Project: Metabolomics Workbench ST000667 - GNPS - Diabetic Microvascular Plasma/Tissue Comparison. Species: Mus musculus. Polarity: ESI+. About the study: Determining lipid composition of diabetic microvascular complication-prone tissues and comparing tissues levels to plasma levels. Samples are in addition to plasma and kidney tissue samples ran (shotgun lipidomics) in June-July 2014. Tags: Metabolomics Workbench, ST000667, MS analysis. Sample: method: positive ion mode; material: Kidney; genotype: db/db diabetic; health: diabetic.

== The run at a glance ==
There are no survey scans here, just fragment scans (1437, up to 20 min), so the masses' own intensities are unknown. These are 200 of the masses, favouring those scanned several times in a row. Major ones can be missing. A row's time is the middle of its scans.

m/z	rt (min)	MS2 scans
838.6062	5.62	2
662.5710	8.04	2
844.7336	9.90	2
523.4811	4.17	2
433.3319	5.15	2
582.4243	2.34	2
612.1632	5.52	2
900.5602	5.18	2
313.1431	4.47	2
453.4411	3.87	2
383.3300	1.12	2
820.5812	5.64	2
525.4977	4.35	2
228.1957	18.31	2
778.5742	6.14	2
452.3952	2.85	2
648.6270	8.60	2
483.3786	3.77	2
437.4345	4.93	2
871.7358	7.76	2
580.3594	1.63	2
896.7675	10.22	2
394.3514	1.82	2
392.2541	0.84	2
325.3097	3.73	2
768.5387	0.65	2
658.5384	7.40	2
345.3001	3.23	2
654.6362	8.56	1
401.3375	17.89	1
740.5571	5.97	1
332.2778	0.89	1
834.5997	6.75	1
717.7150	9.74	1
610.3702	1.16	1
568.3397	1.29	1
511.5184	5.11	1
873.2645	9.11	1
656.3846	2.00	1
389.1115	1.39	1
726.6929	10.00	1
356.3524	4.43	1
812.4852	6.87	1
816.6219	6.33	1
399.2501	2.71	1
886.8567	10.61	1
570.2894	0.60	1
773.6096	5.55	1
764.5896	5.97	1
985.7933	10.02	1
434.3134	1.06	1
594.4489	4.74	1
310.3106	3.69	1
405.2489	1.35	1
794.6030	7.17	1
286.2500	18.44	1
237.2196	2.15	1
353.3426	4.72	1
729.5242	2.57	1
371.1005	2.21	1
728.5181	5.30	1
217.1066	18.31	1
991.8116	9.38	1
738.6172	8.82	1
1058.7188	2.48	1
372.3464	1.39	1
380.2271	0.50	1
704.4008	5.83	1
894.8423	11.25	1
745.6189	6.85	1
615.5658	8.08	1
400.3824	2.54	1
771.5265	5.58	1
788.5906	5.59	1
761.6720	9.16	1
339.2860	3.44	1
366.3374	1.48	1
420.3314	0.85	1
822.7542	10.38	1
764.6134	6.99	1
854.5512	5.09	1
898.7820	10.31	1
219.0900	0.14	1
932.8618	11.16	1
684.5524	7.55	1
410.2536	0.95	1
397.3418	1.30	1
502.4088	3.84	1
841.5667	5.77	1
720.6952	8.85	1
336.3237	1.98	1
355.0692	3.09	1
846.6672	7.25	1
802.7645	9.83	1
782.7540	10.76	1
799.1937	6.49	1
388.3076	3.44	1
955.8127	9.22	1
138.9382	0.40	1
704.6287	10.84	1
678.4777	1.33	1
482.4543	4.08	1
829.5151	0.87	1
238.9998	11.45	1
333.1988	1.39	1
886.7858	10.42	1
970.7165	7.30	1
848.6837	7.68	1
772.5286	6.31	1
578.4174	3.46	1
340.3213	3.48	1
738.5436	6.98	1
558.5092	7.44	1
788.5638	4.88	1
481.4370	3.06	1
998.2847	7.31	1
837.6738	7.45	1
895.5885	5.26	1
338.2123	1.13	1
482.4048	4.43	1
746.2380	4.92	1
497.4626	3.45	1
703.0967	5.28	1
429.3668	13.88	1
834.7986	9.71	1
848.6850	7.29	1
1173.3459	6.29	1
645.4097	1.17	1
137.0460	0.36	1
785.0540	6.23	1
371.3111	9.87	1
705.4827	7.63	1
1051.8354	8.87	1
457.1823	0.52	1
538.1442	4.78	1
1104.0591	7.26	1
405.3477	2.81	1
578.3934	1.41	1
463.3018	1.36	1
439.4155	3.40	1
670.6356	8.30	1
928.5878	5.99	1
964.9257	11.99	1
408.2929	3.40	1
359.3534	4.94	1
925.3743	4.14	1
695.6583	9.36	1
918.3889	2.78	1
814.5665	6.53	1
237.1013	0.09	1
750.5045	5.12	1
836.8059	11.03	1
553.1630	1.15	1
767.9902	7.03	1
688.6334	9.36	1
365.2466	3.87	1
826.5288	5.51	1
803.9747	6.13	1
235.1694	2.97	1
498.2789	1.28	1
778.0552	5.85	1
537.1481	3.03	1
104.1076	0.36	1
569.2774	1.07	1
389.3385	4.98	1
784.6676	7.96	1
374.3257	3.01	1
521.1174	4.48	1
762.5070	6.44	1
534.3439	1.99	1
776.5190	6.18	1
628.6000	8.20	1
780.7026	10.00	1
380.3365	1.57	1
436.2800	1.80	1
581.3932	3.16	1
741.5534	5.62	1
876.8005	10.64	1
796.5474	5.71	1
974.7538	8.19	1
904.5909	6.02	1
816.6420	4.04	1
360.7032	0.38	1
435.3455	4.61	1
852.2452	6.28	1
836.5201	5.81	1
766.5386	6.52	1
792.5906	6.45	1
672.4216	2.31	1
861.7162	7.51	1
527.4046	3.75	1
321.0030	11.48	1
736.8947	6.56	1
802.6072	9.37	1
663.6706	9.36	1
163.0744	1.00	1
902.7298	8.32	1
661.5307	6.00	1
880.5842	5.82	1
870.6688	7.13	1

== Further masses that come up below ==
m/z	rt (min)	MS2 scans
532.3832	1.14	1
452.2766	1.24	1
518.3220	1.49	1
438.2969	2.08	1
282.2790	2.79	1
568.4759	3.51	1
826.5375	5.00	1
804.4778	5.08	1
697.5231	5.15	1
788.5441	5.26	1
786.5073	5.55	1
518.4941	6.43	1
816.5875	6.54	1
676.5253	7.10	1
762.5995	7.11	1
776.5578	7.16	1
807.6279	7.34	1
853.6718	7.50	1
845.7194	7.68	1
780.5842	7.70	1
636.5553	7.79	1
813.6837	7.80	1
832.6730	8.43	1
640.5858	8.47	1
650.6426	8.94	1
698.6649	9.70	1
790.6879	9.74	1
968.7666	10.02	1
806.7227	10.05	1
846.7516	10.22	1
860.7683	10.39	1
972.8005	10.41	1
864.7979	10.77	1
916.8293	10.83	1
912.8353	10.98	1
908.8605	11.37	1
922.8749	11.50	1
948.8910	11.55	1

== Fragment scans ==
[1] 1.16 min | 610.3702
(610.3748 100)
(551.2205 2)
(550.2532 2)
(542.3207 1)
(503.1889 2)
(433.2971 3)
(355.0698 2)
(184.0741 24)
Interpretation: Likely the lipid PC 21:1;O2 (C29H56NO10P, [M+H]+).
Peak assignments: m/z 610.3748 C29H57NO10P+ precursor; m/z 433.2971 C26H41O5+; m/z 184.0741 C5H15NO4P+

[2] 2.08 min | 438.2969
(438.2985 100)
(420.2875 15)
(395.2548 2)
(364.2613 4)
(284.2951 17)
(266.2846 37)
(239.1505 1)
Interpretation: Lipid LPE O-16:1 (C21H44NO6P, [M+H]+), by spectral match. Belongs to ether lysophosphatidylethanolamine.
Peak assignments: m/z 438.2985 C21H45NO6P+ precursor; m/z 420.2875 C21H43NO5P+ (H2O lost); m/z 364.2613 C18H39NO4P+ (C3H6O2 lost); m/z 284.2951 C18H38NO+; m/z 266.2846 C18H36N+

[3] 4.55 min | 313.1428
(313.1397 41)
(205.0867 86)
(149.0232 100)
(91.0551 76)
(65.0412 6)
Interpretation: [M+H]+ of C19H20O4; probably Benzyl butyl phthalate, CCCCOC(=O)c1ccccc1C(=O)OCc1ccccc1 or a near isomer. Class: Benzene and substituted derivatives.
Peak assignments: m/z 205.0867 C12H13O3+; m/z 149.0232 C8H5O3+; m/z 91.0551 C7H7+
Possible structures for C19H20O4 [M+H]+ (probability): Benzyl butyl phthalate, CCCCOC(=O)c1ccccc1C(=O)OCc1ccccc1, p=45%; not listed, p=55%

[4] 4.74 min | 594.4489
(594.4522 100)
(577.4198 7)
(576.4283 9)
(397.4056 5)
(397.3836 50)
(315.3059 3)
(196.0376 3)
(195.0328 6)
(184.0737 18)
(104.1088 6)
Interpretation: Likely the lipid PC O-23:0 (C31H64NO7P, [M+H]+).
Peak assignments: m/z 594.4522 C31H65NO7P+ precursor; m/z 577.4198 C31H62O7P+ (NH3 lost); m/z 397.4056 C26H53O2+; m/z 397.3836 C29H49+; m/z 315.3059 C23H39+; m/z 184.0737 C5H15NO4P+

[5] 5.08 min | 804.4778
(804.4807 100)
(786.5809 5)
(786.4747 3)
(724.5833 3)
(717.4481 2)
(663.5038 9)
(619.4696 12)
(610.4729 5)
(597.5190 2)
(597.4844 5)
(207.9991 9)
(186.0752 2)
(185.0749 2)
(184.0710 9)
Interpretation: Tentatively the lipid PS 36:5 (C42H72NO10P, [M+Na]+).
Peak assignments: m/z 804.4807 C42H72NNaO10P+ precursor; m/z 207.9991 C3H8NNaO6P+

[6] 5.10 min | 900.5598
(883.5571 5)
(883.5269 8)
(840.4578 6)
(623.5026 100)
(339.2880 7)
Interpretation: phosphatidylinositol; PI 38:6; C47H79O13P; [M+NH4]+.
Peak assignments: m/z 339.2880 C21H39O3+

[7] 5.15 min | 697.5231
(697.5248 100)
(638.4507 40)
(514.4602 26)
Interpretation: Lipid SM 32:1;O2 (C37H75N2O6P, [M+Na]+); chains and positions are not fixed.
Peak assignments: m/z 697.5248 C37H75N2NaO6P+ precursor; m/z 638.4507 C34H66NNaO6P+ (C3H9N lost)

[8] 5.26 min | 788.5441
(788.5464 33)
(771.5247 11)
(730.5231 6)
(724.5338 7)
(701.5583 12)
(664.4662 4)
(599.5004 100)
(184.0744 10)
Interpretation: Level 3: PG 36:4 | C42H75O10P | [M+NH4]+.
Peak assignments: m/z 788.5464 C42H79NO10P+ precursor; m/z 599.5004 C39H67O4+

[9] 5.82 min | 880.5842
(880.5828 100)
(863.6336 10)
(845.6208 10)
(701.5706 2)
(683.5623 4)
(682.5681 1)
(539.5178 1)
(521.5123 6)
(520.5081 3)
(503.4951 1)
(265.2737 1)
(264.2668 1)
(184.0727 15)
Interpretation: PC 44:11, C52H82NO8P, [M+H]+; phosphatidylcholine by its class-specific fragments.
Peak assignments: m/z 880.5828 C52H83NO8P+ precursor; m/z 539.5178 C38H67O+; m/z 521.5123 C38H65+; m/z 520.5081 C34H66NO2+; m/z 184.0727 C5H15NO4P+

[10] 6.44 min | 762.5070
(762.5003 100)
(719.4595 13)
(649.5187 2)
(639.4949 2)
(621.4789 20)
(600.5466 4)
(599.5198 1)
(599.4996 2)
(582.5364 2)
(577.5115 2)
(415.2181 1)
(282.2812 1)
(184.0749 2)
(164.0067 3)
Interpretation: Likely the lipid PE 36:4 (C41H74NO8P, [M+Na]+). Another ion of the same compound would help confirm this.
Peak assignments: m/z 762.5003 C41H74NNaO8P+ precursor; m/z 719.4595 C39H69NaO8P+ (C2H5N lost); m/z 282.2812 C18H36NO+; m/z 184.0749 C12H10NO+

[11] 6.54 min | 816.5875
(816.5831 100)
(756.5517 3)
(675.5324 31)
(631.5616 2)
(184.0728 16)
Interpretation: Level 3: PC O-40:8 | C48H82NO7P | [M+H]+. Sum composition; the individual chains are not resolved.
Peak assignments: m/z 816.5831 C48H83NO7P+ precursor; m/z 184.0728 C5H15NO4P+

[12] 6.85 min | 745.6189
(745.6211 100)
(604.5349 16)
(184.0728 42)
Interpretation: sphingomyelin; SM 37:1;O2; C42H85N2O6P; [M+H]+.
Peak assignments: m/z 745.6211 C42H86N2O6P+ precursor; m/z 184.0728 C5H15NO4P+

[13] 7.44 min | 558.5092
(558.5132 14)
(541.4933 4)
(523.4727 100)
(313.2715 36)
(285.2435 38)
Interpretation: DG 14:0_16:0, C33H64O5, [M+NH4]+; diacylglycerol by its class-specific fragments.
Peak assignments: m/z 558.5132 C33H68NO5+ precursor; m/z 523.4727 C33H63O4+ (H2O + NH3 lost); m/z 285.2435 C17H33O3+

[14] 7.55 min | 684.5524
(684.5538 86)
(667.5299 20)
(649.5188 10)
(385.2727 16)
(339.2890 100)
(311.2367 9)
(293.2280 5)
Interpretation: DG 18:1_22:6, C43H70O5, [M+NH4]+; diacylglycerol by its class-specific fragments.
Peak assignments: m/z 684.5538 C43H74NO5+ precursor; m/z 667.5299 C43H71O5+ (NH3 lost); m/z 649.5188 C43H69O4+ (H2O + NH3 lost); m/z 385.2727 C25H37O3+; m/z 339.2890 C21H39O3+; m/z 311.2367 C22H31O+; m/z 293.2280 C22H29+

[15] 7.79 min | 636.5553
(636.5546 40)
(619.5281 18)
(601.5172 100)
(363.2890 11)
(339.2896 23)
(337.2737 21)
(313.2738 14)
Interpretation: [M+NH4]+ of DG 36:3, C39H70O5 (rule-based lipid annotation). Sum composition; the individual chains are not resolved.
Peak assignments: m/z 636.5546 C39H74NO5+ precursor; m/z 619.5281 C39H71O5+ (NH3 lost); m/z 601.5172 C39H69O4+ (H2O + NH3 lost); m/z 363.2890 C23H39O3+; m/z 339.2896 C21H39O3+; m/z 337.2737 C21H37O3+; m/z 313.2738 C19H37O3+

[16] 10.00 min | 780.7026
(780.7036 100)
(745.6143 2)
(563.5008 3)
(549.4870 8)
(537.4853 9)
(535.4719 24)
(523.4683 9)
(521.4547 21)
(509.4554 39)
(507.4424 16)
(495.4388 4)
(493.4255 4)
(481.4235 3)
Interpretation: Lipid: TG 45:1 (C48H90O6, [M+NH4]+).
Peak assignments: m/z 780.7036 C48H94NO6+ precursor; m/z 563.5008 C36H67O4+; m/z 549.4870 C35H65O4+; m/z 537.4853 C34H65O4+; m/z 535.4719 C34H63O4+; m/z 521.4547 C33H61O4+; m/z 509.4554 C32H61O4+; m/z 507.4424 C32H59O4+; m/z 495.4388 C31H59O4+; m/z 493.4255 C31H57O4+; m/z 481.4235 C30H57O4+

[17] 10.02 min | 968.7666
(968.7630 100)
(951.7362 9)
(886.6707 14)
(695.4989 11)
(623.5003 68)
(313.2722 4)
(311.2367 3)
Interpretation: Level 3: TG 60:12 | C63H98O6 | [M+NH4]+. Only the total of carbons and double bonds is known.
Peak assignments: m/z 968.7630 C63H102NO6+ precursor; m/z 623.5003 C41H67O4+; m/z 313.2722 C19H37O3+; m/z 311.2367 C22H31O+

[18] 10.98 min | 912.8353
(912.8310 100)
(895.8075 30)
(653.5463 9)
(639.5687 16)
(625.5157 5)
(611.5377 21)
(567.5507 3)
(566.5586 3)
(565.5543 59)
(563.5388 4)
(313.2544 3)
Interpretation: [M+NH4]+ of C59H106O5. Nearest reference: TG O-56:5; the fit is partial. Sum composition; the individual chains are not resolved. Compound class: ether triacylglycerol.
Peak assignments: m/z 912.8310 C59H110NO5+ precursor; m/z 895.8075 C59H107O5+ (NH3 lost); m/z 639.5687 C43H75O3+; m/z 611.5377 C41H71O3+; m/z 565.5543 C37H73O3+; m/z 563.5388 C37H71O3+; m/z 313.2544 C22H33O+

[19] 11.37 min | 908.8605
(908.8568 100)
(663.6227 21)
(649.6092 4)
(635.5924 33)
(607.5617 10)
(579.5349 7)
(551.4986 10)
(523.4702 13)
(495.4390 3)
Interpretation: triacylglycerol; TG 54:0; C57H110O6; [M+NH4]+. Sum composition; the individual chains are not resolved.
Peak assignments: m/z 908.8568 C57H114NO6+ precursor; m/z 649.6092 C42H81O4+; m/z 579.5349 C37H71O4+; m/z 523.4702 C33H63O4+; m/z 495.4390 C31H59O4+

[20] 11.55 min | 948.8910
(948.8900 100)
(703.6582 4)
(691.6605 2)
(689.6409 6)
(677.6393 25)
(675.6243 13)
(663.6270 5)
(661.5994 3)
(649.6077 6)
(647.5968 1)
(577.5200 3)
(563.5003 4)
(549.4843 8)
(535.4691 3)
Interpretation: Level 3: TG 57:1 | C60H114O6 | [M+NH4]+.
Peak assignments: m/z 948.8900 C60H118NO6+ precursor; m/z 703.6582 C46H87O4+; m/z 691.6605 C45H87O4+; m/z 689.6409 C45H85O4+; m/z 675.6243 C44H83O4+; m/z 663.6270 C43H83O4+; m/z 661.5994 C42H79NO4+•; m/z 647.5968 C42H79O4+; m/z 577.5200 C37H69O4+; m/z 563.5003 C36H67O4+; m/z 549.4843 C35H65O4+; m/z 535.4691 C34H63O4+

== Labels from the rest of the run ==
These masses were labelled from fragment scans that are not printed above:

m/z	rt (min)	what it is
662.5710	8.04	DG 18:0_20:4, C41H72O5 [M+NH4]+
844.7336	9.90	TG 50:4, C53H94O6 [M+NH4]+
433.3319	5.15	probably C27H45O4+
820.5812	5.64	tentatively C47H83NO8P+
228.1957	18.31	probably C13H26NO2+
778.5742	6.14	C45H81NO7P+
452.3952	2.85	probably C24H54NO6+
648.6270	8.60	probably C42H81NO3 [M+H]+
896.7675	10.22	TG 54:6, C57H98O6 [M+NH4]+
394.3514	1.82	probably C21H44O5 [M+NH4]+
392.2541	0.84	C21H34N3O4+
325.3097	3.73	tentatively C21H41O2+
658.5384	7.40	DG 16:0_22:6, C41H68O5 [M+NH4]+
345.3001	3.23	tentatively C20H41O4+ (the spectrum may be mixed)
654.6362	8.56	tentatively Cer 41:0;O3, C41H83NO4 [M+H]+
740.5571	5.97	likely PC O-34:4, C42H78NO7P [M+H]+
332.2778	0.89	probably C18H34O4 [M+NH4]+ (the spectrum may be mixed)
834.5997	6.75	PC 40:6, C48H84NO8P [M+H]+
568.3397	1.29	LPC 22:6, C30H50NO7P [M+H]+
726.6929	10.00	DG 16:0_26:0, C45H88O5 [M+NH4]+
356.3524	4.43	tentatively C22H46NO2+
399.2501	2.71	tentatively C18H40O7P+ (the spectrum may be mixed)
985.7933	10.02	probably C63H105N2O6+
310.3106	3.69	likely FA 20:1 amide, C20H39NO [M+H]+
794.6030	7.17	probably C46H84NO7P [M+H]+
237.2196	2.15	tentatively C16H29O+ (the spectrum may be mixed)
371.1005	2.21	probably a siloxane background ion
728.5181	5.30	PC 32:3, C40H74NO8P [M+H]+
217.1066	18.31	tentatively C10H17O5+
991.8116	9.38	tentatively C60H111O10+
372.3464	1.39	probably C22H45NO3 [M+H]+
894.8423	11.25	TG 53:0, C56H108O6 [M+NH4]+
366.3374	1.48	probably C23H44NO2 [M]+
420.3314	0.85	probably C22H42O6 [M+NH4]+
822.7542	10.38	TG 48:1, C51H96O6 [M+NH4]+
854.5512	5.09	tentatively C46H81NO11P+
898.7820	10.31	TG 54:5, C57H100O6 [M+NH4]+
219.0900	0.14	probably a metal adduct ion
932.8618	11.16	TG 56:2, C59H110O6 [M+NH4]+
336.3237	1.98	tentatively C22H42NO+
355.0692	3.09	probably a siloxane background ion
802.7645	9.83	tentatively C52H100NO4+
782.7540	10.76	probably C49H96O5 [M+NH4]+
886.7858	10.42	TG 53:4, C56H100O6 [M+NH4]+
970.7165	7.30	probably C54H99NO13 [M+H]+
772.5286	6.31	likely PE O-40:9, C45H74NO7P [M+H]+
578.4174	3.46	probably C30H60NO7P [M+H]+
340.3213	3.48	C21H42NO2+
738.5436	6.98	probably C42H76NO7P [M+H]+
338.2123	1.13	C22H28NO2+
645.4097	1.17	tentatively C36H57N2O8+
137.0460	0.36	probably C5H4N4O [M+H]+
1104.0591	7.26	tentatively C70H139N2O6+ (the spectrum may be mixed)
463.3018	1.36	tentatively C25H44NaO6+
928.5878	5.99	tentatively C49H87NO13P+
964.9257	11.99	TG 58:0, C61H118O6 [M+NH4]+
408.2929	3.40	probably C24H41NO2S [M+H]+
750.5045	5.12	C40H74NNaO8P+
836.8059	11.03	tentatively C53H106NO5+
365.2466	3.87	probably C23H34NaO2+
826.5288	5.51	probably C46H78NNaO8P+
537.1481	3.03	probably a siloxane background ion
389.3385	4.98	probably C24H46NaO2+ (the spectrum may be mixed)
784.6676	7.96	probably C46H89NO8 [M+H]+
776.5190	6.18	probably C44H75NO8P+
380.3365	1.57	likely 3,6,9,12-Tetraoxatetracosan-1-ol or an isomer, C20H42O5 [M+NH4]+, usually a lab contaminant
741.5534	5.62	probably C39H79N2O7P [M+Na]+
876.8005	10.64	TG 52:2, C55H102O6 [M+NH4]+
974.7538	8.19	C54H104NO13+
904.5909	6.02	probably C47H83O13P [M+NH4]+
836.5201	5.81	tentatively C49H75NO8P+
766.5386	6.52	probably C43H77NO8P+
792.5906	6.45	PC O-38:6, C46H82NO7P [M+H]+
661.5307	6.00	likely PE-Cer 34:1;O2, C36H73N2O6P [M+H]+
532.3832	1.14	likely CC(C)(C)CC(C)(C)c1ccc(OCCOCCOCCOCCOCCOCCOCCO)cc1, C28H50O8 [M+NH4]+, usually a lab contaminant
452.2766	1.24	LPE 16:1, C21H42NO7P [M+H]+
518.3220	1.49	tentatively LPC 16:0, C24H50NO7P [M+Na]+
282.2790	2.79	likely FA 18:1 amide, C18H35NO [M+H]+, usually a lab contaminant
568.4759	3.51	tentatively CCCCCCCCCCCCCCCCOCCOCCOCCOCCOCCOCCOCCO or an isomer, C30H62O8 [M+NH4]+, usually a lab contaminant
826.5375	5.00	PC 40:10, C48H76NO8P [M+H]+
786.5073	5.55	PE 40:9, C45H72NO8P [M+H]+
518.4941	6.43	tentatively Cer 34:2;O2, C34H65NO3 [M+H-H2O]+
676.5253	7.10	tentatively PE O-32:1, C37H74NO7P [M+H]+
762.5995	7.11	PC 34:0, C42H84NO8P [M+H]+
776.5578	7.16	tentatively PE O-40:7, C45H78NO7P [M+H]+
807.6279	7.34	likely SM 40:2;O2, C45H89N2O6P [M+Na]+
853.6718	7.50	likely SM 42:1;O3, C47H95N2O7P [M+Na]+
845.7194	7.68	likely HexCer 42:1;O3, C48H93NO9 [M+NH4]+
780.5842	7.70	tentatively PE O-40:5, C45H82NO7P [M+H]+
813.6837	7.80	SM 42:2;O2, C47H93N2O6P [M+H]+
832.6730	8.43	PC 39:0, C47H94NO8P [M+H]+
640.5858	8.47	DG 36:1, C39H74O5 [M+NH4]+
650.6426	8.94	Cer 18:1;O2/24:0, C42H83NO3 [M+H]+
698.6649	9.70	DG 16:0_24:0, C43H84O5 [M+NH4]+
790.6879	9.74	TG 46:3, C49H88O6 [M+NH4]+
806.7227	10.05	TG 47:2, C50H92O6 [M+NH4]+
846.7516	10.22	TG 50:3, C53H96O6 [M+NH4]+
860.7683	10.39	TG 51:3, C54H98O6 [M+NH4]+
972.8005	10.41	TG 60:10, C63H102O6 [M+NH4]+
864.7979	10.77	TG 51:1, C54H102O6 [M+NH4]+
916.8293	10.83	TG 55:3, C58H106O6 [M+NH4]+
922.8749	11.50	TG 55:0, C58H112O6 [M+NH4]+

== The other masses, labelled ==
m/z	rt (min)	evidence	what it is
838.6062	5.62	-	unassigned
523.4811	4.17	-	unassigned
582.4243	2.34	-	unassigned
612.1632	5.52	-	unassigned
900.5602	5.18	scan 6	PI 38:6, C47H79O13P [M+NH4]+
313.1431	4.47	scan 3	likely Benzyl butyl phthalate or an isomer, C19H20O4 [M+H]+, usually a lab contaminant
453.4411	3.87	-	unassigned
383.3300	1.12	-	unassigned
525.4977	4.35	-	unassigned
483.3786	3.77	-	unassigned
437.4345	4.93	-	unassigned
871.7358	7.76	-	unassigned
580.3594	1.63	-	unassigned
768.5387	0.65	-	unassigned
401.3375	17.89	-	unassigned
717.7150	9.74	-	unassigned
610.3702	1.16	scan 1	likely PC 21:1;O2, C29H56NO10P [M+H]+
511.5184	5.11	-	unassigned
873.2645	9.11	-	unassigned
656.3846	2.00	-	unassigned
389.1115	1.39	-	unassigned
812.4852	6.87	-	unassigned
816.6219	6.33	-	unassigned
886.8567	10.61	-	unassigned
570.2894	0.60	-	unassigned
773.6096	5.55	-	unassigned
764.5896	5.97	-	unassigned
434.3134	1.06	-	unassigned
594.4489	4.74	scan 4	likely PC O-23:0, C31H64NO7P [M+H]+
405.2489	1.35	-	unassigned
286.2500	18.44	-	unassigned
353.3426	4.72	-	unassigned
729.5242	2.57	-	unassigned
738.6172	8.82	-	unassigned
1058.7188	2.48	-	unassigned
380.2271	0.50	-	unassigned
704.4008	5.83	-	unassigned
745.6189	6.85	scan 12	SM 37:1;O2, C42H85N2O6P [M+H]+
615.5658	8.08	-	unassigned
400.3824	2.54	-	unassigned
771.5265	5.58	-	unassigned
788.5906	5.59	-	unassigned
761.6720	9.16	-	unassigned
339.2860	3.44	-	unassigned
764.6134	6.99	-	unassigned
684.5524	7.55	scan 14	DG 18:1_22:6, C43H70O5 [M+NH4]+
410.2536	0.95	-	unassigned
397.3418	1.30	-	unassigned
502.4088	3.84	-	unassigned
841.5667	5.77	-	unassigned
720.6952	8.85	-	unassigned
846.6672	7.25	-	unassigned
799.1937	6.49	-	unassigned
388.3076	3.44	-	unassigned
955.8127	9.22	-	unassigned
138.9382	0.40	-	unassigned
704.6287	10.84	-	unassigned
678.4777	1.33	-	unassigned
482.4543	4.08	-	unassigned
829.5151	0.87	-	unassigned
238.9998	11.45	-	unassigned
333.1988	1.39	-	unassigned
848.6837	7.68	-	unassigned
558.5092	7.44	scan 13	DG 14:0_16:0, C33H64O5 [M+NH4]+
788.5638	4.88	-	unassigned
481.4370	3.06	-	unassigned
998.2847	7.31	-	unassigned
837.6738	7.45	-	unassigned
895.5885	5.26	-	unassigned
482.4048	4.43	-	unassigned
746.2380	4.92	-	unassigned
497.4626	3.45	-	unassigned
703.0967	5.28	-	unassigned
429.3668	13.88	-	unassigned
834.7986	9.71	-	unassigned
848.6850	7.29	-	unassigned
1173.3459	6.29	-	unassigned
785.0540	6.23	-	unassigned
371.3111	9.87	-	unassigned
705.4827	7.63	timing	probably [M+K]+ of the molecule that gives 684.5524 (DG 18:1_22:6)
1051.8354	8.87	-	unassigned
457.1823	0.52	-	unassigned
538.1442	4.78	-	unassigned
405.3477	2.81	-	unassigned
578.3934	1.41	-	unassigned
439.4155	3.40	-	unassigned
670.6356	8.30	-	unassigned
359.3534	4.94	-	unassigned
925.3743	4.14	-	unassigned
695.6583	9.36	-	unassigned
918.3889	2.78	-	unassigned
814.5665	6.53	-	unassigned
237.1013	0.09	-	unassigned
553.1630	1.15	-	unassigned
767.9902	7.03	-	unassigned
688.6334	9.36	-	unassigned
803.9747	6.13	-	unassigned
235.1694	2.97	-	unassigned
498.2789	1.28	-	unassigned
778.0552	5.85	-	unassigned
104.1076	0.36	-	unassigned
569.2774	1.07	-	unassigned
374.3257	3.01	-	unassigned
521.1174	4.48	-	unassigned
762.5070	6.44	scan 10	likely PE 36:4, C41H74NO8P [M+Na]+
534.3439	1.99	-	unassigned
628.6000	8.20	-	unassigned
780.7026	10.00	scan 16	TG 45:1, C48H90O6 [M+NH4]+
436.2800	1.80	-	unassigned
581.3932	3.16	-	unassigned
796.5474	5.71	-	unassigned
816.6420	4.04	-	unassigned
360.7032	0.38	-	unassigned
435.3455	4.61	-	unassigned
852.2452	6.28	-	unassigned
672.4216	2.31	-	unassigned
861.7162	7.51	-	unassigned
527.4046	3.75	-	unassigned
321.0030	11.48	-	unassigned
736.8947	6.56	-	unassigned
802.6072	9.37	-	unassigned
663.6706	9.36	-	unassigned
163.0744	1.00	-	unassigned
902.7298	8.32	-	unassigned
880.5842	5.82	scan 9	PC 44:11, C52H82NO8P [M+H]+
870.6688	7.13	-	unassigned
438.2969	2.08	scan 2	putatively LPE O-16:1, C21H44NO6P [M+H]+
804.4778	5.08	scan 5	tentatively PS 36:5, C42H72NO10P [M+Na]+
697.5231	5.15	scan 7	SM 32:1;O2, C37H75N2O6P [M+Na]+
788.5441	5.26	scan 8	PG 36:4 or its isomer BMP, C42H75O10P [M+NH4]+
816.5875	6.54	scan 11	PC O-40:8, C48H82NO7P [M+H]+
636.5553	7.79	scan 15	DG 36:3, C39H70O5 [M+NH4]+
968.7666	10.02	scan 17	TG 60:12, C63H98O6 [M+NH4]+
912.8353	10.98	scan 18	tentatively TG O-56:5 or an isomer, C59H106O5 [M+NH4]+
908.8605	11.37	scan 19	TG 54:0, C57H110O6 [M+NH4]+
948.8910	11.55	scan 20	TG 57:1, C60H114O6 [M+NH4]+

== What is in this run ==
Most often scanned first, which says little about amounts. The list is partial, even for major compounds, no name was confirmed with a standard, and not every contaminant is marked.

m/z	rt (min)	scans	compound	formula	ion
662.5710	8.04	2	DG 18:0_20:4	C41H72O5	[M+NH4]+
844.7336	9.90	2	TG 50:4	C53H94O6	[M+NH4]+
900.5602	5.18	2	PI 38:6	C47H79O13P	[M+NH4]+
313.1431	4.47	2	likely Benzyl butyl phthalate or an isomer, usually a lab contaminant	C19H20O4	[M+H]+
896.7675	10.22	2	TG 54:6	C57H98O6	[M+NH4]+
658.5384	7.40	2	DG 16:0_22:6	C41H68O5	[M+NH4]+
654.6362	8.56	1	tentatively Cer 41:0;O3	C41H83NO4	[M+H]+
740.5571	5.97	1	likely PC O-34:4	C42H78NO7P	[M+H]+
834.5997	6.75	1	PC 40:6	C48H84NO8P	[M+H]+
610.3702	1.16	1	likely PC 21:1;O2	C29H56NO10P	[M+H]+
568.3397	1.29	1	LPC 22:6	C30H50NO7P	[M+H]+
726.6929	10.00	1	DG 16:0_26:0	C45H88O5	[M+NH4]+
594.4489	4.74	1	likely PC O-23:0	C31H64NO7P	[M+H]+
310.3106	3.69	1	likely FA 20:1 amide	C20H39NO	[M+H]+
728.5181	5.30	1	PC 32:3	C40H74NO8P	[M+H]+
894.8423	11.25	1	TG 53:0	C56H108O6	[M+NH4]+
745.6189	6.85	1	SM 37:1;O2	C42H85N2O6P	[M+H]+
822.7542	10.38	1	TG 48:1	C51H96O6	[M+NH4]+
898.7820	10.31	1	TG 54:5	C57H100O6	[M+NH4]+
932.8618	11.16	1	TG 56:2	C59H110O6	[M+NH4]+
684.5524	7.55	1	DG 18:1_22:6	C43H70O5	[M+NH4]+
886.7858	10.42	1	TG 53:4	C56H100O6	[M+NH4]+
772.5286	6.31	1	likely PE O-40:9	C45H74NO7P	[M+H]+
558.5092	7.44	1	DG 14:0_16:0	C33H64O5	[M+NH4]+
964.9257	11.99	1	TG 58:0	C61H118O6	[M+NH4]+
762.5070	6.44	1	likely PE 36:4	C41H74NO8P	[M+Na]+
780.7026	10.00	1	TG 45:1	C48H90O6	[M+NH4]+
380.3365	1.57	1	likely 3,6,9,12-Tetraoxatetracosan-1-ol or an isomer, usually a lab contaminant	C20H42O5	[M+NH4]+
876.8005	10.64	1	TG 52:2	C55H102O6	[M+NH4]+
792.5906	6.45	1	PC O-38:6	C46H82NO7P	[M+H]+
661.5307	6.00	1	likely PE-Cer 34:1;O2	C36H73N2O6P	[M+H]+
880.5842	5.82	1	PC 44:11	C52H82NO8P	[M+H]+
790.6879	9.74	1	TG 46:3	C49H88O6	[M+NH4]+
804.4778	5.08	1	tentatively PS 36:5	C42H72NO10P	[M+Na]+
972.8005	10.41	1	TG 60:10	C63H102O6	[M+NH4]+
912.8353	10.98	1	tentatively TG O-56:5 or an isomer	C59H106O5	[M+NH4]+
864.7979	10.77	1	TG 51:1	C54H102O6	[M+NH4]+
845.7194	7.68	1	likely HexCer 42:1;O3	C48H93NO9	[M+NH4]+
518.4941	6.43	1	tentatively Cer 34:2;O2	C34H65NO3	[M+H-H2O]+
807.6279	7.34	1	likely SM 40:2;O2	C45H89N2O6P	[M+Na]+
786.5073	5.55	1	PE 40:9	C45H72NO8P	[M+H]+
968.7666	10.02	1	TG 60:12	C63H98O6	[M+NH4]+
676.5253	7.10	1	tentatively PE O-32:1	C37H74NO7P	[M+H]+
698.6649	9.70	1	DG 16:0_24:0	C43H84O5	[M+NH4]+
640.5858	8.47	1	DG 36:1	C39H74O5	[M+NH4]+
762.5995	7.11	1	PC 34:0	C42H84NO8P	[M+H]+
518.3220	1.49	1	tentatively LPC 16:0	C24H50NO7P	[M+Na]+
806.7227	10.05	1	TG 47:2	C50H92O6	[M+NH4]+
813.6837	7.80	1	SM 42:2;O2	C47H93N2O6P	[M+H]+
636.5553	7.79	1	DG 36:3	C39H70O5	[M+NH4]+
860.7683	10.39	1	TG 51:3	C54H98O6	[M+NH4]+
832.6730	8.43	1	PC 39:0	C47H94NO8P	[M+H]+
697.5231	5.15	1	SM 32:1;O2	C37H75N2O6P	[M+Na]+
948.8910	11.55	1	TG 57:1	C60H114O6	[M+NH4]+
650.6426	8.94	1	Cer 18:1;O2/24:0	C42H83NO3	[M+H]+
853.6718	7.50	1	likely SM 42:1;O3	C47H95N2O7P	[M+Na]+
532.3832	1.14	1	likely CC(C)(C)CC(C)(C)c1ccc(OCCOCCOCCOCCOCCOCCOCCO)cc1, usually a lab contaminant	C28H50O8	[M+NH4]+
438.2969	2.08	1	putatively LPE O-16:1	C21H44NO6P	[M+H]+
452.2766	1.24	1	LPE 16:1	C21H42NO7P	[M+H]+
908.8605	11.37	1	TG 54:0	C57H110O6	[M+NH4]+
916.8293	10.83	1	TG 55:3	C58H106O6	[M+NH4]+
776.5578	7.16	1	tentatively PE O-40:7	C45H78NO7P	[M+H]+
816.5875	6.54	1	PC O-40:8	C48H82NO7P	[M+H]+
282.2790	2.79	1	likely FA 18:1 amide, usually a lab contaminant	C18H35NO	[M+H]+
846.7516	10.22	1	TG 50:3	C53H96O6	[M+NH4]+
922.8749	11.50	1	TG 55:0	C58H112O6	[M+NH4]+
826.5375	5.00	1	PC 40:10	C48H76NO8P	[M+H]+
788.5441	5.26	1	PG 36:4 or its isomer BMP	C42H75O10P	[M+NH4]+
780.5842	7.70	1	tentatively PE O-40:5	C45H82NO7P	[M+H]+
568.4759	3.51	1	tentatively CCCCCCCCCCCCCCCCOCCOCCOCCOCCOCCOCCOCCO or an isomer, usually a lab contaminant	C30H62O8	[M+NH4]+